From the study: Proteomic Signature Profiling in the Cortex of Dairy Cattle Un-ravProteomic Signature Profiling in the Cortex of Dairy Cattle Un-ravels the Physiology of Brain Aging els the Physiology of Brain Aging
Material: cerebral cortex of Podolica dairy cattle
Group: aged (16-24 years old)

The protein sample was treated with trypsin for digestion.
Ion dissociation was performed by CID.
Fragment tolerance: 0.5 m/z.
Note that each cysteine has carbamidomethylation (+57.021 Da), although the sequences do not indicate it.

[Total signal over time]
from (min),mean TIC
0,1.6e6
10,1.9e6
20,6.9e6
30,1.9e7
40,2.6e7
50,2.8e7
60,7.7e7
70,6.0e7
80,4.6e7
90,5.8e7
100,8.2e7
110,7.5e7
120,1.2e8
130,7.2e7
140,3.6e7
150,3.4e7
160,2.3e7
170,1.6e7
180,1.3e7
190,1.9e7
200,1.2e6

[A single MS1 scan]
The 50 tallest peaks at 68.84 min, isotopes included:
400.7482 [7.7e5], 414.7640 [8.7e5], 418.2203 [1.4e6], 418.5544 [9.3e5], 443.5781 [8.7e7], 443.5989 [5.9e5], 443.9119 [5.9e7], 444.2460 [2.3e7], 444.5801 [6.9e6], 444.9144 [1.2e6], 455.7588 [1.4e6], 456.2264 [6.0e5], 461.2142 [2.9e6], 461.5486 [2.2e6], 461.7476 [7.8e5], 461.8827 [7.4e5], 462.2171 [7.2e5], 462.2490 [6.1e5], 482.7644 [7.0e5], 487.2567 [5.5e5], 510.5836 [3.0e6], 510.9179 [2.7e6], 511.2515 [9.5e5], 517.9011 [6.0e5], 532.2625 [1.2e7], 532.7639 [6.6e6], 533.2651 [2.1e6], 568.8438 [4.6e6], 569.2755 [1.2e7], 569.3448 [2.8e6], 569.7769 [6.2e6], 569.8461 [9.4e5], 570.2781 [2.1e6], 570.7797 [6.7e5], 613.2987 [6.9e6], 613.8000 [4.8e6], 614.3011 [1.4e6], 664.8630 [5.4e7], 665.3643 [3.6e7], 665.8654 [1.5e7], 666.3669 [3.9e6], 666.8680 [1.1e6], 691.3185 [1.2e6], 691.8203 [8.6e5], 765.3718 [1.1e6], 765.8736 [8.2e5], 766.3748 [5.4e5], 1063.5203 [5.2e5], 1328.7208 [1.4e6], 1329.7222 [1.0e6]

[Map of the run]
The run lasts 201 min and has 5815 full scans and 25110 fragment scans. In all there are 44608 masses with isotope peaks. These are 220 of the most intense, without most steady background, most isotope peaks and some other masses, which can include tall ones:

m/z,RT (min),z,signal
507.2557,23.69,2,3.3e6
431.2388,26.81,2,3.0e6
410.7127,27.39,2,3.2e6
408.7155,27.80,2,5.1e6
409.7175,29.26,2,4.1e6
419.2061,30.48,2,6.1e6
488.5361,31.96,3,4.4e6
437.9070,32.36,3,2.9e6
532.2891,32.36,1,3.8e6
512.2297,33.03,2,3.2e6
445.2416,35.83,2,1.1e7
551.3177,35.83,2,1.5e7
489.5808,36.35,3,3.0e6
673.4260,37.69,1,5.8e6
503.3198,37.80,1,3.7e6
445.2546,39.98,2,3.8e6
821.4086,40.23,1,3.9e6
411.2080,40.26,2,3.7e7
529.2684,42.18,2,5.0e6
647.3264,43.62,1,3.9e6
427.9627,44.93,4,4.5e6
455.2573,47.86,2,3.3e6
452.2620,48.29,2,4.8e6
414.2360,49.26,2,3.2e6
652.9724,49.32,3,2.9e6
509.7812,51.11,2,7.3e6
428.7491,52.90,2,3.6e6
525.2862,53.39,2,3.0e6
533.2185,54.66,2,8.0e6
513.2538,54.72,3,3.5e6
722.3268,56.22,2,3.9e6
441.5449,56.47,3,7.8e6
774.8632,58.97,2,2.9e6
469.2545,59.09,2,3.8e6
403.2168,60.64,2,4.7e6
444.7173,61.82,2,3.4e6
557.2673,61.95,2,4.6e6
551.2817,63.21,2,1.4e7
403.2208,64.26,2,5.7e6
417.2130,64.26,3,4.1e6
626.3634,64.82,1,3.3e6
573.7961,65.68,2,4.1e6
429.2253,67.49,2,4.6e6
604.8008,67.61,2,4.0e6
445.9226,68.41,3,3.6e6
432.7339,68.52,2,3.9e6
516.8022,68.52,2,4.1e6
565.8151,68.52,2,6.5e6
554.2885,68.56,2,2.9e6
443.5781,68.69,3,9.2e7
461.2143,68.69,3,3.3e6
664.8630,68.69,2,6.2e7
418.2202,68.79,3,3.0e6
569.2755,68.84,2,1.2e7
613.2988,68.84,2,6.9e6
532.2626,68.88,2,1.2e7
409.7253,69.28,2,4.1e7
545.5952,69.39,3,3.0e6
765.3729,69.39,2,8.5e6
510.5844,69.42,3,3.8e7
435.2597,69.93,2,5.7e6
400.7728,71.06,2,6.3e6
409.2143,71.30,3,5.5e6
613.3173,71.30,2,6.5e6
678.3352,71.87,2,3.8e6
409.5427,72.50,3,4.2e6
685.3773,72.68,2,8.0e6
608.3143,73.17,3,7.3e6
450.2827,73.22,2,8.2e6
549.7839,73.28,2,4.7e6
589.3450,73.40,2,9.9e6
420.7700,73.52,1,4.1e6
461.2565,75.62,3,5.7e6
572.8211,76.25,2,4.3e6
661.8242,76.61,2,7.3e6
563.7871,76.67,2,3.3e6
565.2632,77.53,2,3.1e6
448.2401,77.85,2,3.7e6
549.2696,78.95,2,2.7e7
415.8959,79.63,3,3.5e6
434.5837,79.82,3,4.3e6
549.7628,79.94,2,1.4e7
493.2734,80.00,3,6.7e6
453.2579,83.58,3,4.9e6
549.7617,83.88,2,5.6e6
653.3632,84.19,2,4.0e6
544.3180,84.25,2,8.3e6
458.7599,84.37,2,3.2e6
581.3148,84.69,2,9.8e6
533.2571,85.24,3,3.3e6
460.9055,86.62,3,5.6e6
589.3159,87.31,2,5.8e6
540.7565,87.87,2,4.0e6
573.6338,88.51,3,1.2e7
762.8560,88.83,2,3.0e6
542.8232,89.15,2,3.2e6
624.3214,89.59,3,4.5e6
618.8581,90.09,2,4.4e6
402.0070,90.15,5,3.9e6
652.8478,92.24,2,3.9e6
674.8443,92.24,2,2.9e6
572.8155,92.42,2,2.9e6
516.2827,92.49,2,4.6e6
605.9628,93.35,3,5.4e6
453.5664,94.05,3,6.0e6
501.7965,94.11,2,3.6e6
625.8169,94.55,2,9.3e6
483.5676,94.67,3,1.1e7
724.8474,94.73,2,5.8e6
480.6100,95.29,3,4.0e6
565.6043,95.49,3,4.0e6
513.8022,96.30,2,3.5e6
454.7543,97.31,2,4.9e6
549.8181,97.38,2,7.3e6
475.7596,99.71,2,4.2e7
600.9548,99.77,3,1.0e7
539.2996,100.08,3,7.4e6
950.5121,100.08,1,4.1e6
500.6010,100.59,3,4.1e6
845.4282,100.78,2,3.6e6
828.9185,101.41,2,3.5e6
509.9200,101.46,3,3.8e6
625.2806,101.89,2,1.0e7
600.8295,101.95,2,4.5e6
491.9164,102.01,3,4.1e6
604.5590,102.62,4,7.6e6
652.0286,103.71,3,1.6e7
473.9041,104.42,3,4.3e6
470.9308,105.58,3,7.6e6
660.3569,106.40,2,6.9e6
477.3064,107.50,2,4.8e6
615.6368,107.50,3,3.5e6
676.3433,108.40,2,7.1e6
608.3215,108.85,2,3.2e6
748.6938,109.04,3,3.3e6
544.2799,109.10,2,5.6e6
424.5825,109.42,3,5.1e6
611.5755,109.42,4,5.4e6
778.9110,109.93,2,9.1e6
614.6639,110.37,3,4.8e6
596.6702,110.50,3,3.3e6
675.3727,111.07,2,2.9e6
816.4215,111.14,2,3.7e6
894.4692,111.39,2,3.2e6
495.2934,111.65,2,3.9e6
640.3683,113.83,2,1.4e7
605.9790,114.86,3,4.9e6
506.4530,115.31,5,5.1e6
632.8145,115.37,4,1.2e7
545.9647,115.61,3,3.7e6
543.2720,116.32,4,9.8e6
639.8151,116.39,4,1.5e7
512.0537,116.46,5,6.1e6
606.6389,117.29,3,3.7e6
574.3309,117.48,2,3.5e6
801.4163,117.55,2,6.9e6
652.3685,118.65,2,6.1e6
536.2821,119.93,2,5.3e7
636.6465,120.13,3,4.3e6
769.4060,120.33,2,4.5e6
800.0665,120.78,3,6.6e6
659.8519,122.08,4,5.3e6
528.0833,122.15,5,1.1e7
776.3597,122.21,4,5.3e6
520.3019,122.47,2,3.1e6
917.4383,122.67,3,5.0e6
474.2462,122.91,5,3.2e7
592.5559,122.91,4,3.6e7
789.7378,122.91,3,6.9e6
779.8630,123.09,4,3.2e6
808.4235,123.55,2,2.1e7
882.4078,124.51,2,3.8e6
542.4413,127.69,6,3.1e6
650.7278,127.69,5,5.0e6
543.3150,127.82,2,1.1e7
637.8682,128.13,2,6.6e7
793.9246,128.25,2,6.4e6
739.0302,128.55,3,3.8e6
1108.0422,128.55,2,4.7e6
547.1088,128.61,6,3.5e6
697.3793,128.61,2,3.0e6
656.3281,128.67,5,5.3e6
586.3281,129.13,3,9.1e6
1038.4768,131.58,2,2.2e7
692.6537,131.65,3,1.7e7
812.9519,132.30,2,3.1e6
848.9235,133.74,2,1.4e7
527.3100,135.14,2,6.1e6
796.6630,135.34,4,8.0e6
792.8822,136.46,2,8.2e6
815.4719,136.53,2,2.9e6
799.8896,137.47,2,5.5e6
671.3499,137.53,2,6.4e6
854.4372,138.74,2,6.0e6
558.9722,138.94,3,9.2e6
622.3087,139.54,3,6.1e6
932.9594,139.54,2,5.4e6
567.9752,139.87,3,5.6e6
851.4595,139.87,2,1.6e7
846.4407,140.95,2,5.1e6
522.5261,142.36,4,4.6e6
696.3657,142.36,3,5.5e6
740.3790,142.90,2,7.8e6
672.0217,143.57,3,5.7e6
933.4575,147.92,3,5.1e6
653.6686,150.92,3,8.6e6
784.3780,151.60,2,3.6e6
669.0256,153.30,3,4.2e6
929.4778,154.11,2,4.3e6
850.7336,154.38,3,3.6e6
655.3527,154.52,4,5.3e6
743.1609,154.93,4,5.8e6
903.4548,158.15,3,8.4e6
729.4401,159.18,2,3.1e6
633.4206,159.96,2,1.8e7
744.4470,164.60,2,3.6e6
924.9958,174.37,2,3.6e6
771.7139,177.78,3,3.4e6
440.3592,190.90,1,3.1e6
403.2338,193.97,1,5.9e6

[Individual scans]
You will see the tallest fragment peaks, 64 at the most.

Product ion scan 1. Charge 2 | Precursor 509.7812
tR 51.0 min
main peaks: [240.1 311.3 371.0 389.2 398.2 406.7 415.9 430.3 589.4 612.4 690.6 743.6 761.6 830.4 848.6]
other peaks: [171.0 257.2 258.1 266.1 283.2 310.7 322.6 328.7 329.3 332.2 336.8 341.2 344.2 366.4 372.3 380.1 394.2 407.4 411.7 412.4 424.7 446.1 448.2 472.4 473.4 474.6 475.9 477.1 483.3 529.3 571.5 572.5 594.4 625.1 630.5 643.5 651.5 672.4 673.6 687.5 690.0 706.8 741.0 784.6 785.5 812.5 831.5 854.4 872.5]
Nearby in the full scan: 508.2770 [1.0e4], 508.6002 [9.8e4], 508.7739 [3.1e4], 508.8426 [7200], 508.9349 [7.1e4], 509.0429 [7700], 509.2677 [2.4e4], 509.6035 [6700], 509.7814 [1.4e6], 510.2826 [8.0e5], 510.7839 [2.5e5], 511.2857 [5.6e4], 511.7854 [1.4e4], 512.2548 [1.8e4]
Potential peptides: {"GLSATVTGGQK": "99%"}
Peak annotations: b3-H2O = 240.1; y2-H2O = 257.2; b3 = 258.1; b4-H2O = 311.3; b4 = 329.3; y3 = 332.2; y7-H2O^2 = 336.8; y4 = 389.2; b5-H2O = 412.4; y9-H2O^2 = 415.9; b5 = 430.3; y5-NH3 = 473.4; b6 = 529.3; y6 = 589.4; b7-H2O = 612.4; b7 = 630.5; y7-H2O = 672.4; b8 = 687.5; y7 = 690.6; y8-H2O = 743.6; y8 = 761.6; y9-H2O = 830.4; y9 = 848.6; b10 = 872.5

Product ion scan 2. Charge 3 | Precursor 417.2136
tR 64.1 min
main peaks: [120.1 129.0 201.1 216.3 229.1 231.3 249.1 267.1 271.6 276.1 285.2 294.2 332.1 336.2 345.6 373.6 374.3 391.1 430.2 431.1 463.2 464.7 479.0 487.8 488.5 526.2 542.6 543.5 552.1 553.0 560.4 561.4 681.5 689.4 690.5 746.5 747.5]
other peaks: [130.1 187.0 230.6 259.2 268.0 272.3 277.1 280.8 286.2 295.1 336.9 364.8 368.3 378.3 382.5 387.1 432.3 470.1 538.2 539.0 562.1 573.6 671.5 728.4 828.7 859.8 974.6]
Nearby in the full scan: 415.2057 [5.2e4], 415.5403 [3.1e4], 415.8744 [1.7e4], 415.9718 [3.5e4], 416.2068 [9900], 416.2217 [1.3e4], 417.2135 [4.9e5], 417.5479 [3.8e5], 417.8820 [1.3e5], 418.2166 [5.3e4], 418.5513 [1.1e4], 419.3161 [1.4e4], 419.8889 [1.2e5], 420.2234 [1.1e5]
Potential peptides: {"FKDLGEEHFK": "99%"}
Peak annotations: imm. F = 120.1; y1-H2O = 129.0; y3^2 = 216.3; y5^3 = 230.6; b2-NH3 = 259.2; b5-H2O^2 = 272.3; b2 or y2-H2O = 276.1; y2 = 294.2; b6^2 or y5^2 = 345.6; y6-H2O^2 = 364.8; y6^2 = 373.6; b3 = 391.1; y7^2 = 430.2; b8^2 = 479.0; y8^2 = 487.8; y9^2 = 552.1; y4 = 560.4; y5 = 689.4; y6 = 746.5; y6 13C = 747.5; y8 = 974.6

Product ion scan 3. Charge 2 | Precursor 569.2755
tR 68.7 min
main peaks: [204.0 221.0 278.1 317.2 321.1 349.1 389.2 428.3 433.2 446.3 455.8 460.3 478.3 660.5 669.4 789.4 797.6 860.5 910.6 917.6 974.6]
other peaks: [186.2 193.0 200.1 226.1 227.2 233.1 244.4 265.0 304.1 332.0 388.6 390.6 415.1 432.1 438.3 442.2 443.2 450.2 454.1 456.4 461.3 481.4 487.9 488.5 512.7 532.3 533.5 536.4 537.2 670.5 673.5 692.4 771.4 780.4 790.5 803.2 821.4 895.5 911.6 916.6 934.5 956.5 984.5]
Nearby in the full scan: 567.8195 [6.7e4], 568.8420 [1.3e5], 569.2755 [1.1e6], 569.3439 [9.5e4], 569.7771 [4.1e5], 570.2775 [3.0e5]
Potential peptides: {"YGGAEVDELGK": "99%"}
Peak annotations: y2-H2O = 186.2; a2 = 193.0; y2 = 204.0; b2 = 221.0; b3 = 278.1; y3 = 317.2; a4 = 321.1; b4 = 349.1; y4-H2O = 428.3; y4 = 446.3; a5 or y9-H2O^2 = 450.2; b5-H2O = 460.3; b5-H2O 13C = 461.3; b5 = 478.3; y6 = 660.5; b7 = 692.4; y7-H2O = 771.4; y7 = 789.4; y7 13C = 790.5; b8-H2O = 803.2; b8 = 821.4; y8 = 860.5; y9 = 917.6; b9 = 934.5; y10-H2O = 956.5; y10 = 974.6

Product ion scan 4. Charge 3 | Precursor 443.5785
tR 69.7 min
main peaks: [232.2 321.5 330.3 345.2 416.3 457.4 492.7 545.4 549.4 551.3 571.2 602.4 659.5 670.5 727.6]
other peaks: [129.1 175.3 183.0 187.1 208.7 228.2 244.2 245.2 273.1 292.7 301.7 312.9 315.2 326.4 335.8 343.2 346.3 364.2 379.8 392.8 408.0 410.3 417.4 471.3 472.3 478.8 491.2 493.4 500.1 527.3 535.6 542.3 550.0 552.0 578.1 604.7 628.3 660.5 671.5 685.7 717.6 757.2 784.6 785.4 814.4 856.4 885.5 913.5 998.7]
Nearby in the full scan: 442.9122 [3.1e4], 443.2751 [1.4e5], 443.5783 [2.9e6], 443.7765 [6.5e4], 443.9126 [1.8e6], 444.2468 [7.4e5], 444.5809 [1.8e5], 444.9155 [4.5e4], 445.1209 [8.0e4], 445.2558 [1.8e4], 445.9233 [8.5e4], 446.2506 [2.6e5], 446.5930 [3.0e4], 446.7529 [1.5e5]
Potential peptides: {"VKVDEVGGEALGR": "99%"}
Peak annotations: y1 = 175.3; b2 = 228.2; y2 = 232.2; y7-H2O^2 = 321.5; y7^2 = 330.3; b6^2 = 335.8; y3 = 345.2; y8^2 = 379.8; b8^2 = 392.8; y4 = 416.3; y4 13C = 417.4; b9^2 = 457.4; b10^2 or y10-H2O^2 = 492.7; y5-H2O = 527.3; y5 = 545.4; b11^2 = 549.4; y11^2 = 551.3; b5 = 571.2; b12^2 = 578.1; y6 = 602.4; y7 = 659.5; y7 13C = 660.5; b6 = 670.5; b6 13C = 671.5; b7 = 727.6; b8 = 784.6; b8 13C = 785.4; b9 = 913.5

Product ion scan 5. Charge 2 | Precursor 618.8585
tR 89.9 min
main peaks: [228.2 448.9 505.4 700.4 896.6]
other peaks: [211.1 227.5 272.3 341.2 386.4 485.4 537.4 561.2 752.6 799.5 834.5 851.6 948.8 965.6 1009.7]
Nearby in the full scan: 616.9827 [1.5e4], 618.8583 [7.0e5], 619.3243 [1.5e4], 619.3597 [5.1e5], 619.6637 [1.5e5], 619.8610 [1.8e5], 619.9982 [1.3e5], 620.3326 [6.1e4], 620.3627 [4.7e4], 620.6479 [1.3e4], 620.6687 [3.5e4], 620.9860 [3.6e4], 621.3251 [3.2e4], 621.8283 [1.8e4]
Potential peptides: {"LNIPVSQVNPR": "99%"}
Peak annotations: b2-NH3 = 211.1; b2 = 228.2; y2 = 272.3; b3 = 341.2; y3 = 386.4; y8^2 = 448.9; y4 = 485.4; y9^2 = 505.4; b5 = 537.4; y6 = 700.4; b7 = 752.6; y7 = 799.5; b8-NH3 = 834.5; b8 = 851.6; y8 = 896.6; b9 = 965.6; y9 = 1009.7

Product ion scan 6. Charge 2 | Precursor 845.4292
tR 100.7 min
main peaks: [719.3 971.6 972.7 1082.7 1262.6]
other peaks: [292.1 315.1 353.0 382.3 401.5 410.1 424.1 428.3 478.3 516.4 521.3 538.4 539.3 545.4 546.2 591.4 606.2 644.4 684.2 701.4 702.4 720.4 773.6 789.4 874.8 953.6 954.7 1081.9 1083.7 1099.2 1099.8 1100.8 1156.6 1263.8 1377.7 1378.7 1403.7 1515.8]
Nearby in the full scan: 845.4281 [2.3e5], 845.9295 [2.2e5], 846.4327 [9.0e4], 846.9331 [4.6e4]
Potential peptides: {"IGAADYQPTEQDILR": "99%"}
Peak annotations: y3 = 401.5; b5 = 428.3; y4 = 516.4; b6 = 591.4; y5 = 644.4; b7-H2O = 701.4; b7 = 719.3; b7 13C = 720.4; y6 = 773.6; y7 = 874.8; y8-H2O = 953.6; y8 = 971.6; y8 13C = 972.7; y9-H2O = 1081.9; y9-NH3 = 1082.7; y9-NH3 13C = 1083.7; y9 = 1099.8; y9 13C = 1100.8; b11-H2O = 1156.6; y10 = 1262.6; y10 13C = 1263.8; y11 = 1377.7; y11 13C = 1378.7; b14 = 1515.8

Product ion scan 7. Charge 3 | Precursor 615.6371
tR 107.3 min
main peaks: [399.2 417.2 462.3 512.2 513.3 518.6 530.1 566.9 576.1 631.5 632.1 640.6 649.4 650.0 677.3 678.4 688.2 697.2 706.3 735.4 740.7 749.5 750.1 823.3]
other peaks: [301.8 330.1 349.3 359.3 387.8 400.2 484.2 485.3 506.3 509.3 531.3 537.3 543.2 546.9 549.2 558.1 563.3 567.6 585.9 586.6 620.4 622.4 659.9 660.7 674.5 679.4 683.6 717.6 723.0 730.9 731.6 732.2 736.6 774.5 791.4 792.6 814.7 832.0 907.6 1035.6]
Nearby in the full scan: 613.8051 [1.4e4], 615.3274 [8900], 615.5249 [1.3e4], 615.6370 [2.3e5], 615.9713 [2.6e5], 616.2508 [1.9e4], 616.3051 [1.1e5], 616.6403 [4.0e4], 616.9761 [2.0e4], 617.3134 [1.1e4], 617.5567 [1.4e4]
Potential peptides: {"EAFSLFDKDGDGTITTK": "99%"}
Peak annotations: b3-H2O = 330.1; y3 = 349.3; b4-H2O = 417.2; y4 = 462.3; y15^3 = 549.2; y5 = 563.3; y11-H2O^2 or y16-H2O^3 = 566.9; y11^2 = 576.1; y6 = 620.4; y12^2 = 649.4; b6-H2O = 677.3; y13^2 = 706.3; y7 = 735.4; y8 = 792.6; y15^2 = 823.3; y9 = 907.6; y10 = 1035.6

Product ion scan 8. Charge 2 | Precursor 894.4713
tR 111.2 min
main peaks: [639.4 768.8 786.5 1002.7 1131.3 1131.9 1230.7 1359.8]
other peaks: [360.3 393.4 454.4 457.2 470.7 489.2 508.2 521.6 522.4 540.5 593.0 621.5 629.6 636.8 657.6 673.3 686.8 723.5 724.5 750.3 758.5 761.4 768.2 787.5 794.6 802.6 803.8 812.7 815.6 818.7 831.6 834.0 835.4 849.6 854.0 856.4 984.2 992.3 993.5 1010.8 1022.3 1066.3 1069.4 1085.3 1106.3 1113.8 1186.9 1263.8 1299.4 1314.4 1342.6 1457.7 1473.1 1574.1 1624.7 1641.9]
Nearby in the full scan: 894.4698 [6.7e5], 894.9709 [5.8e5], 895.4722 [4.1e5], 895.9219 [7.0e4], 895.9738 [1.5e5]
Potential peptides: {"TITLEVEPSDTIENVK": "99%"}
Peak annotations: y3 = 360.3; y4 = 489.2; b5-H2O = 540.5; a6 = 629.6; b6-H2O = 639.4; b6 = 657.6; a7 = 758.5; b7-H2O = 768.8; b7 = 786.5; y7 = 818.7; y9 = 1002.7; y10 = 1131.9; y11 = 1230.7; y12 = 1359.8; b15 = 1641.9

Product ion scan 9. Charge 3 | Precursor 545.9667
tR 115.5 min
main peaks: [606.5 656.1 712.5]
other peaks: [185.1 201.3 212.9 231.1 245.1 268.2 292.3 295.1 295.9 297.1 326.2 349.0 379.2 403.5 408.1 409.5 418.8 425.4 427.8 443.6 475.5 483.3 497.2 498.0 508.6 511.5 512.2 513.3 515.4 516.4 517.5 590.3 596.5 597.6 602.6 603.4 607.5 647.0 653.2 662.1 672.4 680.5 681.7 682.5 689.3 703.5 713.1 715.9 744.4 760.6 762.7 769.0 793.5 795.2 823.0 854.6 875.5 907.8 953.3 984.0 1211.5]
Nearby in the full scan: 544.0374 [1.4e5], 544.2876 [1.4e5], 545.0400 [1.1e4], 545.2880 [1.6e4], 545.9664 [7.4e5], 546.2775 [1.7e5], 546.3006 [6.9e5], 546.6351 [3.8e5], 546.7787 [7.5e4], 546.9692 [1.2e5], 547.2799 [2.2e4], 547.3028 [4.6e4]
Potential peptides: {"VLLVIDEPHTDWAK": "99%"}
Peak annotations: a2 = 185.1; b3 = 326.2; b4 = 425.4; y5-NH3 = 603.4; y10^2 = 606.5; y11^2 = 656.1; y12^2 = 712.5; y13^2 = 769.0; y7 = 854.6; y10 = 1211.5

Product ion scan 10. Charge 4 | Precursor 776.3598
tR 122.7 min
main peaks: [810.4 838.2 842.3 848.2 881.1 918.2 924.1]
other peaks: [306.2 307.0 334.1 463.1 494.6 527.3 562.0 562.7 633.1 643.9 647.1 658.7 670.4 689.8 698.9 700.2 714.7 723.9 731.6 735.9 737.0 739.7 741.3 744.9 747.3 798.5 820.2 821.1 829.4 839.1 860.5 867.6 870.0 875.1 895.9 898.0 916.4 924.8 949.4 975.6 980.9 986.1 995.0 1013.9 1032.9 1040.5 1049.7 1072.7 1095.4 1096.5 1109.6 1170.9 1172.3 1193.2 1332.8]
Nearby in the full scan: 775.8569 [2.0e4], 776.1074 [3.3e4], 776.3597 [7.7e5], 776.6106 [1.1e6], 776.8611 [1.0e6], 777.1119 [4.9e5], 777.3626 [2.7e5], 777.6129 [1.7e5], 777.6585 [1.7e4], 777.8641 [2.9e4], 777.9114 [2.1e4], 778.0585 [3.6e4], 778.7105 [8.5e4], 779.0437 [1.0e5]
Potential peptides: {"FWEVISDEHGIDPTGSYHGDSDLQLER": "99%"}
Peak annotations: b4 = 562.7; y5 = 658.7; y22^3 = 810.4; y15^2 = 838.2; y23^3 = 848.2; y24^3 = 881.1; y16^2 = 895.9; y25-H2O^3 = 918.2; y25^3 = 924.1; y18^2 = 980.9; y26^3 = 986.1; y9 = 1032.9

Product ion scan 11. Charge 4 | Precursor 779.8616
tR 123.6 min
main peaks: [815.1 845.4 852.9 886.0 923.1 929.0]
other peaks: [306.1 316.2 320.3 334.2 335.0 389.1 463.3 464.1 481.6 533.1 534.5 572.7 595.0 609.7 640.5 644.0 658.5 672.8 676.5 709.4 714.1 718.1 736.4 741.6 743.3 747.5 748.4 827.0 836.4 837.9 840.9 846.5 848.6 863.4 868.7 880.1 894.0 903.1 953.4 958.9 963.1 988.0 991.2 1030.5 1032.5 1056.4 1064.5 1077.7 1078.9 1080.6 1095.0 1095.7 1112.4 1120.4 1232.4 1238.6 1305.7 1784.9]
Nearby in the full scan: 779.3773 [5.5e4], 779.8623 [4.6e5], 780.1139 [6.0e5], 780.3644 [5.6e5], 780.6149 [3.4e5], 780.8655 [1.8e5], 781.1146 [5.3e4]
Potential peptides: {"FWEVISDEHGIDPTGTYHGDSDLQLER": "90%"}
Peak annotations: a2 = 306.1; b2 = 334.2; y5-H2O = 640.5; y5 = 658.5; y22^3 = 815.1; y17^2 = 958.9; y9 = 1032.5; b16 = 1784.9

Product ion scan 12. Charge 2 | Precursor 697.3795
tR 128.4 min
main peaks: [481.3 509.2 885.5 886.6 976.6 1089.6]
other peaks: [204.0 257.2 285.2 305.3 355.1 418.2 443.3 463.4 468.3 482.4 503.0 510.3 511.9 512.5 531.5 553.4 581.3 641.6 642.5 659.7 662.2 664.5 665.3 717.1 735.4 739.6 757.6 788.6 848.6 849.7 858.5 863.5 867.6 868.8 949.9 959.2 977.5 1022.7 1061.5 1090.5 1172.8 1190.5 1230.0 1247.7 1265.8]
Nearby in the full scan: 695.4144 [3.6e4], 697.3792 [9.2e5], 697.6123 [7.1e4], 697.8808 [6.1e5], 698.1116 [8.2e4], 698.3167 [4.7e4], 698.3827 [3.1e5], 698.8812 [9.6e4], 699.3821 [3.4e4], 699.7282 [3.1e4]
Potential peptides: {"(pyro)-QLFHPEQLITGK": "99%"}
Peak annotations: y3 = 305.3; b3-NH3 = 355.1; y4 = 418.2; y8^2 = 443.3; a4 = 481.3; y9-H2O^2 = 503.0; b4 = 509.2; b4 13C = 510.3; y9^2 = 511.9; y5 = 531.5; y6-NH3 = 642.5; b6 = 735.4; y7 = 788.6; b7 = 863.5; y8-H2O = 867.6; y8-H2O 13C = 868.8; y8 = 885.5; y8 13C = 886.6; b8 = 976.6; b8 13C = 977.5; y9 = 1022.7; b9 = 1089.6; b9 13C = 1090.5; b10-H2O = 1172.8; b11 = 1247.7; y11-NH3 = 1265.8

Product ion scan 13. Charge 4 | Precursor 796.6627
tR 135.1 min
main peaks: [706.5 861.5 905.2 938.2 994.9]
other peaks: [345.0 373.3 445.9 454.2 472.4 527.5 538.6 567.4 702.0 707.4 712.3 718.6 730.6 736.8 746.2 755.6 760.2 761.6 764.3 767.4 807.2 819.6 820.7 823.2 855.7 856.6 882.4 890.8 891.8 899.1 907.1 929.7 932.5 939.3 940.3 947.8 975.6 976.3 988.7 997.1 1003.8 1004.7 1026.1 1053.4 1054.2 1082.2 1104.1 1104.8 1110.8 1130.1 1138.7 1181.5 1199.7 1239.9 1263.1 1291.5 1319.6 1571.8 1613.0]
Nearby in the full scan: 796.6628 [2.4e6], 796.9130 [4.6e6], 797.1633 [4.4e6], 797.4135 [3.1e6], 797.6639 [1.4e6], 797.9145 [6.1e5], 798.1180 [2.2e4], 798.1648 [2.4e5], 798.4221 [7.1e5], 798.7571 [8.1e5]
Potential peptides: {"TTGIVMDSGDGVTHTVPIYEGYALPHAILR": "99%"}
Peak annotations: b4 = 373.3; y12^2 = 702.0; y6 = 706.5; y6 13C = 707.4; y14^2 = 807.2; y7 = 819.6; y7 13C = 820.7; y23^3 = 823.2; y24^3 = 861.5; y8 = 890.8; y8 13C = 891.8; y25^3 or b26^3 = 905.2; y26^3 = 938.2; y28^3 = 994.9; y18^2 = 1026.1; y10 = 1110.8; b16 = 1571.8

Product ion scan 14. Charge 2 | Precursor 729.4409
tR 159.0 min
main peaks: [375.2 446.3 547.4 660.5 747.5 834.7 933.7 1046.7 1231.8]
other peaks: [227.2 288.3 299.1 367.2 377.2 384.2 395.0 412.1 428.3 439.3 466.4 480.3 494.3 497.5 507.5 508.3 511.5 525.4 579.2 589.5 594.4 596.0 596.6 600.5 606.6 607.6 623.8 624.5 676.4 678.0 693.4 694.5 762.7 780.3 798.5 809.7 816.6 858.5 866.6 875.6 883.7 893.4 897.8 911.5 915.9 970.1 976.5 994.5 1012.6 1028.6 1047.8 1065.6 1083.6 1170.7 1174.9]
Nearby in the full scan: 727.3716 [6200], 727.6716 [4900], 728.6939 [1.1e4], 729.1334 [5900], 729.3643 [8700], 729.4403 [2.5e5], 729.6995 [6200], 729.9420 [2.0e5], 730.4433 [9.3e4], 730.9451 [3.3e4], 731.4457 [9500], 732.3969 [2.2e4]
Potential peptides: {"LIGQIVSSITASLR": "99%"}
Peak annotations: b2 = 227.2; y2 = 288.3; y3 = 375.2; b4 = 412.1; y4 = 446.3; a5 = 497.5; b5-NH3 = 508.3; b5 = 525.4; y5 = 547.4; b6-H2O = 606.6; b6-NH3 or y12-H2O^2 = 607.6; b6 = 624.5; y6 = 660.5; b7-H2O = 693.4; y7 = 747.5; b8 = 798.5; y8-H2O = 816.6; y8 = 834.7; b9 = 911.5; y9 = 933.7; b10 = 1012.6; y10 = 1046.7; y10 13C = 1047.8; b11-H2O = 1065.6; b11 = 1083.6; y11 = 1174.9; y12 = 1231.8

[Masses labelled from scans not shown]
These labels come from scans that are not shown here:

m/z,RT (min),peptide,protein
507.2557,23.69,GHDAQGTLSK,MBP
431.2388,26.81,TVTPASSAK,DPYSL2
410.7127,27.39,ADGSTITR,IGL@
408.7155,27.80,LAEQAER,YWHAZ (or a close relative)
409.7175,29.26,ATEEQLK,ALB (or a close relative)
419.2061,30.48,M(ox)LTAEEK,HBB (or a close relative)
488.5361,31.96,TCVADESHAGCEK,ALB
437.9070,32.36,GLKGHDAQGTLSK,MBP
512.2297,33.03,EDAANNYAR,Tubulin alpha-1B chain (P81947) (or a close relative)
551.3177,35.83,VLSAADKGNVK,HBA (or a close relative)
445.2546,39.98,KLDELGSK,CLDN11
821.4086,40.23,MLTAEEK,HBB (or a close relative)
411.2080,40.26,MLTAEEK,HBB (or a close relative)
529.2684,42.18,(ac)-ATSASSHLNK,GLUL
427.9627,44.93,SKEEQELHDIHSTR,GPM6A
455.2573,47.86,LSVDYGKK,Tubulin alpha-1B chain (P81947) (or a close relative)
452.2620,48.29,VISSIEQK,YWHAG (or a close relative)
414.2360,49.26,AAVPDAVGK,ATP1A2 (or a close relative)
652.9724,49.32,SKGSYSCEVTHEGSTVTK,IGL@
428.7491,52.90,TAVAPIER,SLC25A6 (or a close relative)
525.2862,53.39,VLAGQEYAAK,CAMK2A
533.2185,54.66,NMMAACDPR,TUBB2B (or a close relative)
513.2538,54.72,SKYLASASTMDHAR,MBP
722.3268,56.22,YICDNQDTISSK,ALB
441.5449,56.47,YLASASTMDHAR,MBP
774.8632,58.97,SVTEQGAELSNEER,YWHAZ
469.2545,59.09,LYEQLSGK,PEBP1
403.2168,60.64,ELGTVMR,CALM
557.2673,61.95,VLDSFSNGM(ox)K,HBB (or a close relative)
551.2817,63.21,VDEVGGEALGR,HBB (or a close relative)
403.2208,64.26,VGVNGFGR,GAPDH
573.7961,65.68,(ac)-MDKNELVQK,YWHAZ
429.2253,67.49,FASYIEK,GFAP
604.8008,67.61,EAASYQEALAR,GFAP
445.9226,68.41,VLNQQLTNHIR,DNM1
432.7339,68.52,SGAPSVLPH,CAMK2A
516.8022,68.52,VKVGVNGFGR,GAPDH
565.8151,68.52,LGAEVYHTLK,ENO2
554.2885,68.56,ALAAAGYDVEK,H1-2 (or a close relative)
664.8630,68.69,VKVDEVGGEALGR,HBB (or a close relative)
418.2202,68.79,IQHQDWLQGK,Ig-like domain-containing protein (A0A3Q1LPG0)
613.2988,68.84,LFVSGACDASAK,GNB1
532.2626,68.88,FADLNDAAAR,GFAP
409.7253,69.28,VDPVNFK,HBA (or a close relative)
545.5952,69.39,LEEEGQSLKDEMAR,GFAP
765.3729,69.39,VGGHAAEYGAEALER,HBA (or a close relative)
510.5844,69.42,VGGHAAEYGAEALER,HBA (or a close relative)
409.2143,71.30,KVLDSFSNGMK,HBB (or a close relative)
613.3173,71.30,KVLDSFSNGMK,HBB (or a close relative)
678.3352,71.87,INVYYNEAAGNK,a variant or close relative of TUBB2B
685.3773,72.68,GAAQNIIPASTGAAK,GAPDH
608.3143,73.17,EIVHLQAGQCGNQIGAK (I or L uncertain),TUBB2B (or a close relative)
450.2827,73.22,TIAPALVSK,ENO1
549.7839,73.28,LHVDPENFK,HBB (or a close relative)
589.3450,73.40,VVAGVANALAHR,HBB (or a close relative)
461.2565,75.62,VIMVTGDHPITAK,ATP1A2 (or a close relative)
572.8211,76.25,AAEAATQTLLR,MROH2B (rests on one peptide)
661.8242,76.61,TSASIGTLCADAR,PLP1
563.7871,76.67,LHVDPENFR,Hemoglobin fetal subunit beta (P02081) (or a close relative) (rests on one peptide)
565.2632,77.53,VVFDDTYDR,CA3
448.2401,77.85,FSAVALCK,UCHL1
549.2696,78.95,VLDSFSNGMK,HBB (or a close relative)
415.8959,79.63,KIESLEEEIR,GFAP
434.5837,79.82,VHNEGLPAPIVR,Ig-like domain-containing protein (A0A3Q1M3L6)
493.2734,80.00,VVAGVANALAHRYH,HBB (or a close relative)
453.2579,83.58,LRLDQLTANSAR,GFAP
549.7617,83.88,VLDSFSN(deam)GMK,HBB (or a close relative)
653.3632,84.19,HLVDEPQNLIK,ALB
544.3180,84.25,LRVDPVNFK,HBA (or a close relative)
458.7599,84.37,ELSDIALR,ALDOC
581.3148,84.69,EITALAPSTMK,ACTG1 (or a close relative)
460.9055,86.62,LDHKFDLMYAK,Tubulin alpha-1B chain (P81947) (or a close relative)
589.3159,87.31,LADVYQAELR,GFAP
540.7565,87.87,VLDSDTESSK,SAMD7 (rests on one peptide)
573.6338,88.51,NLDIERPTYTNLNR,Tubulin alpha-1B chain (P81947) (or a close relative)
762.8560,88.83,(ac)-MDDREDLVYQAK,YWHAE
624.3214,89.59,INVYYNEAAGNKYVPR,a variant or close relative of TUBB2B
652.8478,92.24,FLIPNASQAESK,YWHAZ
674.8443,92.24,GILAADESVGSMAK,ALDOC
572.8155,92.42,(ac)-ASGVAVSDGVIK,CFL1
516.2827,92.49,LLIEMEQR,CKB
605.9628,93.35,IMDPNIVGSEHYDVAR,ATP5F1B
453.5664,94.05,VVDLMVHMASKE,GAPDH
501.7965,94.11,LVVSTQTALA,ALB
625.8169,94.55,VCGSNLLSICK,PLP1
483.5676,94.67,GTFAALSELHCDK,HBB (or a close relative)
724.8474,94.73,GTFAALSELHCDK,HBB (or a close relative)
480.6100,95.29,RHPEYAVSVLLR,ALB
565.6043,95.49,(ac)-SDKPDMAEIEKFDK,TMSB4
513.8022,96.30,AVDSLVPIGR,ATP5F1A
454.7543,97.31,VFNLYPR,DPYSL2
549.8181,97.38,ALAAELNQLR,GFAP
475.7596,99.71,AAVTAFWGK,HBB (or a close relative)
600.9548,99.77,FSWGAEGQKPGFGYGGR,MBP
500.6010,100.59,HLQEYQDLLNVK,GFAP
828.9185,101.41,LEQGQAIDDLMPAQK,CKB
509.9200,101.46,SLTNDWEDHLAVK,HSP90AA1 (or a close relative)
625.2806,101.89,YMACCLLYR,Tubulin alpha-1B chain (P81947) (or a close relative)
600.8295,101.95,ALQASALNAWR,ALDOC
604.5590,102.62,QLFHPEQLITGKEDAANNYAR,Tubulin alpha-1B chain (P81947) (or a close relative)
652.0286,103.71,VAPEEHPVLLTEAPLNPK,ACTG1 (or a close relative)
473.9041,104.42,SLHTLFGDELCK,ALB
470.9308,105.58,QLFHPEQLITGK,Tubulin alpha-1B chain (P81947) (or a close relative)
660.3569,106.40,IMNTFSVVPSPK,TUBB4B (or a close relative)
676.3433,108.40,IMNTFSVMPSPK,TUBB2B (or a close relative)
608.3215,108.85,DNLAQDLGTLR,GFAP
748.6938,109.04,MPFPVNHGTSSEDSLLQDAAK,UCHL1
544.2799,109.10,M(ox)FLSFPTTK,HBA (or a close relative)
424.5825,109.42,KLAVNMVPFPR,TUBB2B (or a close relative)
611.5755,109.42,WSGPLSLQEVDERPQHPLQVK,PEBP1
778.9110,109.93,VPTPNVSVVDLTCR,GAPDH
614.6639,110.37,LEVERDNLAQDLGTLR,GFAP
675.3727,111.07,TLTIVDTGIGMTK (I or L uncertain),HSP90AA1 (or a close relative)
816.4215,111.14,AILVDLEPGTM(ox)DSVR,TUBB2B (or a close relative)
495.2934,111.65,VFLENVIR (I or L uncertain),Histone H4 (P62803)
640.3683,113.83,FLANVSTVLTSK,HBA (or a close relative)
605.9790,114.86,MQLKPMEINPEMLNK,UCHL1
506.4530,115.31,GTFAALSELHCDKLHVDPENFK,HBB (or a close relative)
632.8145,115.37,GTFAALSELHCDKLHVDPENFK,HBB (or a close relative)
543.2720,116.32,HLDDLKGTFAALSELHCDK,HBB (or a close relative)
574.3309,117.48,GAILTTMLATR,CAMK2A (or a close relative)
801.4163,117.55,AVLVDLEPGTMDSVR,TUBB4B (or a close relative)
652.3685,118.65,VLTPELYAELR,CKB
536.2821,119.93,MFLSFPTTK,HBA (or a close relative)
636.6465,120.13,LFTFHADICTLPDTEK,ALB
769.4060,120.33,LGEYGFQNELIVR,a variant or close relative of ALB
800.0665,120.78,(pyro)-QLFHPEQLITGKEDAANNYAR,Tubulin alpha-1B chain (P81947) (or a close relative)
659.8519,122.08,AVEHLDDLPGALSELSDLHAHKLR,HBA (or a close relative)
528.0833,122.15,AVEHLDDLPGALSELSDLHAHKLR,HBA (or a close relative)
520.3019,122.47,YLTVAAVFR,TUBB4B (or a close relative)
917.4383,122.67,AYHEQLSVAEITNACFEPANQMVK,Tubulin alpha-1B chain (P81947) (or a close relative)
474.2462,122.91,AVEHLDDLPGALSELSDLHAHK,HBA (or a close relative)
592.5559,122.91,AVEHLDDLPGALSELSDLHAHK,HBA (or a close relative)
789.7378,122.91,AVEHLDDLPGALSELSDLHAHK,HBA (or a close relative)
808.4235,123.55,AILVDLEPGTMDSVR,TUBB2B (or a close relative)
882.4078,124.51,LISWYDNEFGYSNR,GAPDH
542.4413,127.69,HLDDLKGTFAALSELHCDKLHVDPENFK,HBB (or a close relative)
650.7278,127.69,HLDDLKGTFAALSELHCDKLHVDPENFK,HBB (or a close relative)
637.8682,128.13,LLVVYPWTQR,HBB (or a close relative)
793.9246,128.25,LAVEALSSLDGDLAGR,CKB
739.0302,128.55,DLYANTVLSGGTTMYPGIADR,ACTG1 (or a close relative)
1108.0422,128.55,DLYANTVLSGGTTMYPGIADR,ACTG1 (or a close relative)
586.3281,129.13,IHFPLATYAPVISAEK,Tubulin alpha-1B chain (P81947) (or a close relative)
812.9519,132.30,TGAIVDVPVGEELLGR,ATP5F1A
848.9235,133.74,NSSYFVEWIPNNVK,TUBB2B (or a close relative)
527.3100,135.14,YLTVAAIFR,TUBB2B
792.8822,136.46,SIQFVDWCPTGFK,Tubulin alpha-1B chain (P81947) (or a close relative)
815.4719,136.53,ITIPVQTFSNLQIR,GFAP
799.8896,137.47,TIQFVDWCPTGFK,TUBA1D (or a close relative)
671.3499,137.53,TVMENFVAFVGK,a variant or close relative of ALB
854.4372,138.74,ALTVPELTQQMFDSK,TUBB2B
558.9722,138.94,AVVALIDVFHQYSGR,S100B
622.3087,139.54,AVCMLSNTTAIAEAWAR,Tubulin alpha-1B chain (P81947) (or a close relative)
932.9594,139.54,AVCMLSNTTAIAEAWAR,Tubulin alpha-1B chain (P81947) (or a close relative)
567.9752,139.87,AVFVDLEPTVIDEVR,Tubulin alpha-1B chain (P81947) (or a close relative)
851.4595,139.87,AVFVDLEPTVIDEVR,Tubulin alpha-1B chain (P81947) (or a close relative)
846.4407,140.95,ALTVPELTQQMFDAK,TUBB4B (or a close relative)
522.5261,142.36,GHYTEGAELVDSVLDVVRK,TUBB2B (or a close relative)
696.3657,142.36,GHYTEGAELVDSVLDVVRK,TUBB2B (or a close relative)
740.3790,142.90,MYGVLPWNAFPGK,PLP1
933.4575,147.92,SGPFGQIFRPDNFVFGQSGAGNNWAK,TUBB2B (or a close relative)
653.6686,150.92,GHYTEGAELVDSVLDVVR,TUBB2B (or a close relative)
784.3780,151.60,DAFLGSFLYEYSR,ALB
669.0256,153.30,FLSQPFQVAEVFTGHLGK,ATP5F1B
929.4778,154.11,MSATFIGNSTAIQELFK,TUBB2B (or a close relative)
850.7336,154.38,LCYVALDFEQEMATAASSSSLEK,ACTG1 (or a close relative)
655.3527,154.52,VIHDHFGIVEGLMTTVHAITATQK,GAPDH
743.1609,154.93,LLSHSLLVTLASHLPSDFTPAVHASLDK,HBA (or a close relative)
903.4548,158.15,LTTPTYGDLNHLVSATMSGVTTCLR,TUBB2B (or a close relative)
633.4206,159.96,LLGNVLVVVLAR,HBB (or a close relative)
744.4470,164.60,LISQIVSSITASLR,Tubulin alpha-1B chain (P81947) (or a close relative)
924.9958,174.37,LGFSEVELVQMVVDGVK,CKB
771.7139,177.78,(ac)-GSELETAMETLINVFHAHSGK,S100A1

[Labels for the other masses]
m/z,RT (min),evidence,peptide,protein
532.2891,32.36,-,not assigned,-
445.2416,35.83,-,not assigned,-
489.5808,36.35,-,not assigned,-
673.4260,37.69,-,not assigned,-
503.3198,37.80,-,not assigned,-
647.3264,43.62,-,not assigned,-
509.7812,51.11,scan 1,GLSATVTGGQK,PLP1
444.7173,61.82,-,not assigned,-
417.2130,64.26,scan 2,FKDLGEEHFK,ALB
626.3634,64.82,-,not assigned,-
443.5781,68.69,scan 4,VKVDEVGGEALGR,HBB (or a close relative)
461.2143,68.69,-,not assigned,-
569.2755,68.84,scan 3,YGGAEVDELGK,PEBP1
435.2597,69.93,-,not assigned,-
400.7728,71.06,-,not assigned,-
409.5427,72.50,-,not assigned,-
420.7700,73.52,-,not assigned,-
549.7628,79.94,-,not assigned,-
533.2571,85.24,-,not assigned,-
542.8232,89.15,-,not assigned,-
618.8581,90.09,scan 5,LNIPVSQVNPR,ATP1A2 (or a close relative)
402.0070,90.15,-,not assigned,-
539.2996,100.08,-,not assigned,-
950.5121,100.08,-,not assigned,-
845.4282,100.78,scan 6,IGAADYQPTEQDILR,GNAO1
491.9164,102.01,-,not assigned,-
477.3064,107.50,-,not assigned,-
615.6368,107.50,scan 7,EAFSLFDKDGDGTITTK,CALM
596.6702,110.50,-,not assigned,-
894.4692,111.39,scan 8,TITLEVEPSDTIENVK,UBA52 (or a close relative)
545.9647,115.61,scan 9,VLLVIDEPHTDWAK,SYN1
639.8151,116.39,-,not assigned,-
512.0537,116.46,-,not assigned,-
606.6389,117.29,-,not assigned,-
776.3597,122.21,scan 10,FWEVISDEHGIDPTGSYHGDSDLQLER,TUBB2B
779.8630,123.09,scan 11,FWEVISDEHGIDPTGTYHGDSDLQLER,TUBB4B (or a close relative)
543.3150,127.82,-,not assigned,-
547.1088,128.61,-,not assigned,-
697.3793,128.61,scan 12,(pyro)-QLFHPEQLITGK,Tubulin alpha-1B chain (P81947) (or a close relative)
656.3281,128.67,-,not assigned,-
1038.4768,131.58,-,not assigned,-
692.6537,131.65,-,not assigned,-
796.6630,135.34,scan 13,TTGIVMDSGDGVTHTVPIYEGYALPHAILR,ACTG1 (or a close relative)
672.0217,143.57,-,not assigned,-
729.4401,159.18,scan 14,LIGQIVSSITASLR,TUBA1D (or a close relative)
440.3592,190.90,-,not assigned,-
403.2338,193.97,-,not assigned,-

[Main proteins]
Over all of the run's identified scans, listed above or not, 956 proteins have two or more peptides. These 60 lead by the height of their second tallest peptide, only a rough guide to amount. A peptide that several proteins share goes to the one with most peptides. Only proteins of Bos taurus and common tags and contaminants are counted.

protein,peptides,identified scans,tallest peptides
"Hemoglobin subunit beta (HBB, P02070)",29,281,9.2e7 6.6e7 4.2e7
"Hemoglobin subunit alpha (HBA, P01966)",23,158,5.3e7 4.3e7 4.1e7
"Trypsin (P00761, Sus scrofa), a common contaminant",5,20,4.7e7 1.9e7 1.9e6
"Tubulin beta-2B chain (TUBB2B, Q6B856)",40,169,2.1e7 1.6e7 1.4e7
"Actin, cytoplasmic 2 (ACTG1, P63258)",29,126,1.6e7 1.5e7 1.4e7
Tubulin alpha-1B chain (P81947) (or a close relative),32,128,1.6e7 1.2e7 1.2e7
"Myelin basic protein (MBP, P02687)",16,74,1.1e7 1.0e7 1.0e7
"Glyceraldehyde-3-phosphate dehydrogenase (GAPDH, P10096)",26,79,9.1e6 8.0e6 6.0e6
"Myelin proteolipid protein (PLP1, P04116)",9,26,9.3e6 7.8e6 7.3e6
"Glial fibrillary acidic protein (GFAP, Q28115)",61,129,1.2e7 7.3e6 5.8e6
"Tubulin beta-4B chain (TUBB4B, Q3MHM5)",10,26,6.9e6 6.9e6 5.1e6
"Albumin (ALB, P02769)",61,126,1.3e7 6.4e6 5.9e6
"Creatine kinase B-type (CKB, Q5EA61)",27,52,6.4e6 6.1e6 4.6e6
"Dihydropyrimidinase-related protein 2 (DPYSL2, O02675)",37,73,6.2e6 5.5e6 4.9e6
"Phosphatidylethanolamine-binding protein 1 (PEBP1, P13696)",18,29,1.2e7 5.4e6 4.5e6
"14-3-3 protein zeta/delta (YWHAZ, P63103)",29,58,1.1e7 5.1e6 4.1e6
"Ubiquitin carboxyl-terminal hydrolase isozyme L1 (UCHL1, P23356)",17,42,4.9e6 4.9e6 3.7e6
"Sodium/potassium-transporting ATPase subunit alpha-2 (ATP1A2, A2VDL6)",50,70,5.7e6 4.4e6 3.2e6
"phosphopyruvate hydratase (ENO2, A6QR19)",23,43,6.5e6 4.4e6 2.1e6
"ATP synthase F(1) complex catalytic subunit beta, mitochondrial (ATP5F1B, P00829)",30,62,5.4e6 4.2e6 2.4e6
Histone H4 (P62803),11,16,4.0e6 3.9e6 2.5e6
"Peptidyl-prolyl cis-trans isomerase A (PPIA, P62935)",15,24,3.8e6 3.7e6 2.7e6
"Guanine nucleotide-binding protein G(o) subunit alpha (GNAO1, P08239)",24,47,7.5e6 3.6e6 3.6e6
"ADP/ATP translocase 3 (SLC25A6, P32007)",21,30,4.6e6 3.6e6 2.3e6
"calcium/calmodulin-dependent protein kinase (CAMK2A, Q08E45)",21,44,3.9e6 3.5e6 3.0e6
"Calmodulin (CALM, P62157)",11,19,4.7e6 3.5e6 2.5e6
"Fructose-bisphosphate aldolase (ALDOC, A0A3S5ZPB0)",35,65,4.5e6 3.2e6 2.9e6
"Triosephosphate isomerase (TPI1, Q5E956)",24,45,3.7e6 3.2e6 2.7e6
"ATP synthase F(1) complex subunit alpha, mitochondrial (ATP5F1A, P19483)",36,59,3.5e6 3.1e6 2.5e6
Ig-like domain-containing protein (A0A3Q1M3L6),13,24,4.3e6 3.1e6 2.7e6
"Tubulin alpha-1D chain (TUBA1D, Q2HJ86) (or a close relative)",2,7,5.5e6 3.1e6
"Heat shock protein HSP 90-alpha (HSP90AA1, Q76LV2)",46,62,3.8e6 2.9e6 2.2e6
"IGL@ protein (IGL@, Q3T101)",17,33,3.2e6 2.9e6 2.7e6
"Alpha-enolase (ENO1, Q9XSJ4)",35,57,8.2e6 2.8e6 2.4e6
"Tubulin beta-3 chain (TUBB3, Q2T9S0)",15,32,4.4e6 2.8e6 2.4e6
"Tubulin alpha-4A chain (TUBA4A, P81948)",9,12,3.2e6 2.8e6 2.5e6
"Carbonic anhydrase 3 (CA3, Q3SZX4)",18,27,3.1e6 2.7e6 1.5e6
"Guanine nucleotide-binding protein G(I)/G(S)/G(T) subunit beta-1 (GNB1, P62871)",17,28,6.9e6 2.6e6 2.1e6
"L-lactate dehydrogenase B chain (LDHB, Q5E9B1)",18,25,2.7e6 2.6e6 2.6e6
"Ubiquitin-ribosomal protein eL40 fusion protein (UBA52, P63048) (or a close relative)",9,18,3.2e6 2.6e6 8.0e5
"2',3'-cyclic-nucleotide 3'-phosphodiesterase (CNP, P06623)",39,59,2.5e6 2.5e6 2.4e6
"14-3-3 protein gamma (YWHAG, P68252)",20,34,4.8e6 2.5e6 1.8e6
"Pyruvate kinase (PKM, A0AAA9RXQ2)",43,69,2.9e6 2.4e6 2.2e6
"Heat shock cognate 71 kDa protein (HSPA8, P19120)",37,60,2.4e6 2.4e6 2.3e6
"Brain acid soluble protein 1 (BASP1, P80724)",24,54,2.6e6 2.4e6 2.3e6
"Fructose-bisphosphate aldolase (ALDOA, A0ABI0NJ70)",25,37,3.0e6 2.4e6 2.2e6
"Elongation factor 1-alpha 1 (EEF1A1, P68103)",17,22,2.9e6 2.4e6 1.1e6
"Synapsin-1 (SYN1, P17599)",27,47,3.7e6 2.3e6 1.3e6
"14-3-3 protein epsilon (YWHAE, P62261)",20,36,3.0e6 2.3e6 1.1e6
"Sodium/potassium-transporting ATPase subunit beta (ATP1B1, G3MWR4)",12,24,2.5e6 2.3e6 1.7e6
"Peroxiredoxin-2 (PRDX2, Q9BGI3)",13,20,2.6e6 2.3e6 1.7e6
"Histone H2A.J (H2AJ, Q3ZBX9) (or a close relative)",10,16,4.1e6 2.3e6 1.6e6
"Malate dehydrogenase, mitochondrial (MDH2, Q32LG3)",24,33,2.7e6 2.2e6 2.0e6
"Beta-synuclein (SNCB, P33567)",15,19,2.3e6 2.2e6 2.0e6
"Phosphoglycerate kinase 1 (PGK1, Q3T0P6)",31,40,2.5e6 2.1e6 1.5e6
"Excitatory amino acid transporter 1 (SLC1A3, P46411)",10,21,2.5e6 2.1e6 1.4e6
"Malate dehydrogenase, cytoplasmic (MDH1, Q3T145)",18,32,2.2e6 2.0e6 1.8e6
"Glutamine synthetase (GLUL, P15103)",23,34,5.0e6 1.9e6 1.6e6
"Cofilin-1 (CFL1, Q5E9F7)",17,30,2.9e6 1.8e6 1.7e6
"Phosphoglycerate mutase 1 (PGAM1, Q3SZ62)",17,26,2.0e6 1.8e6 1.3e6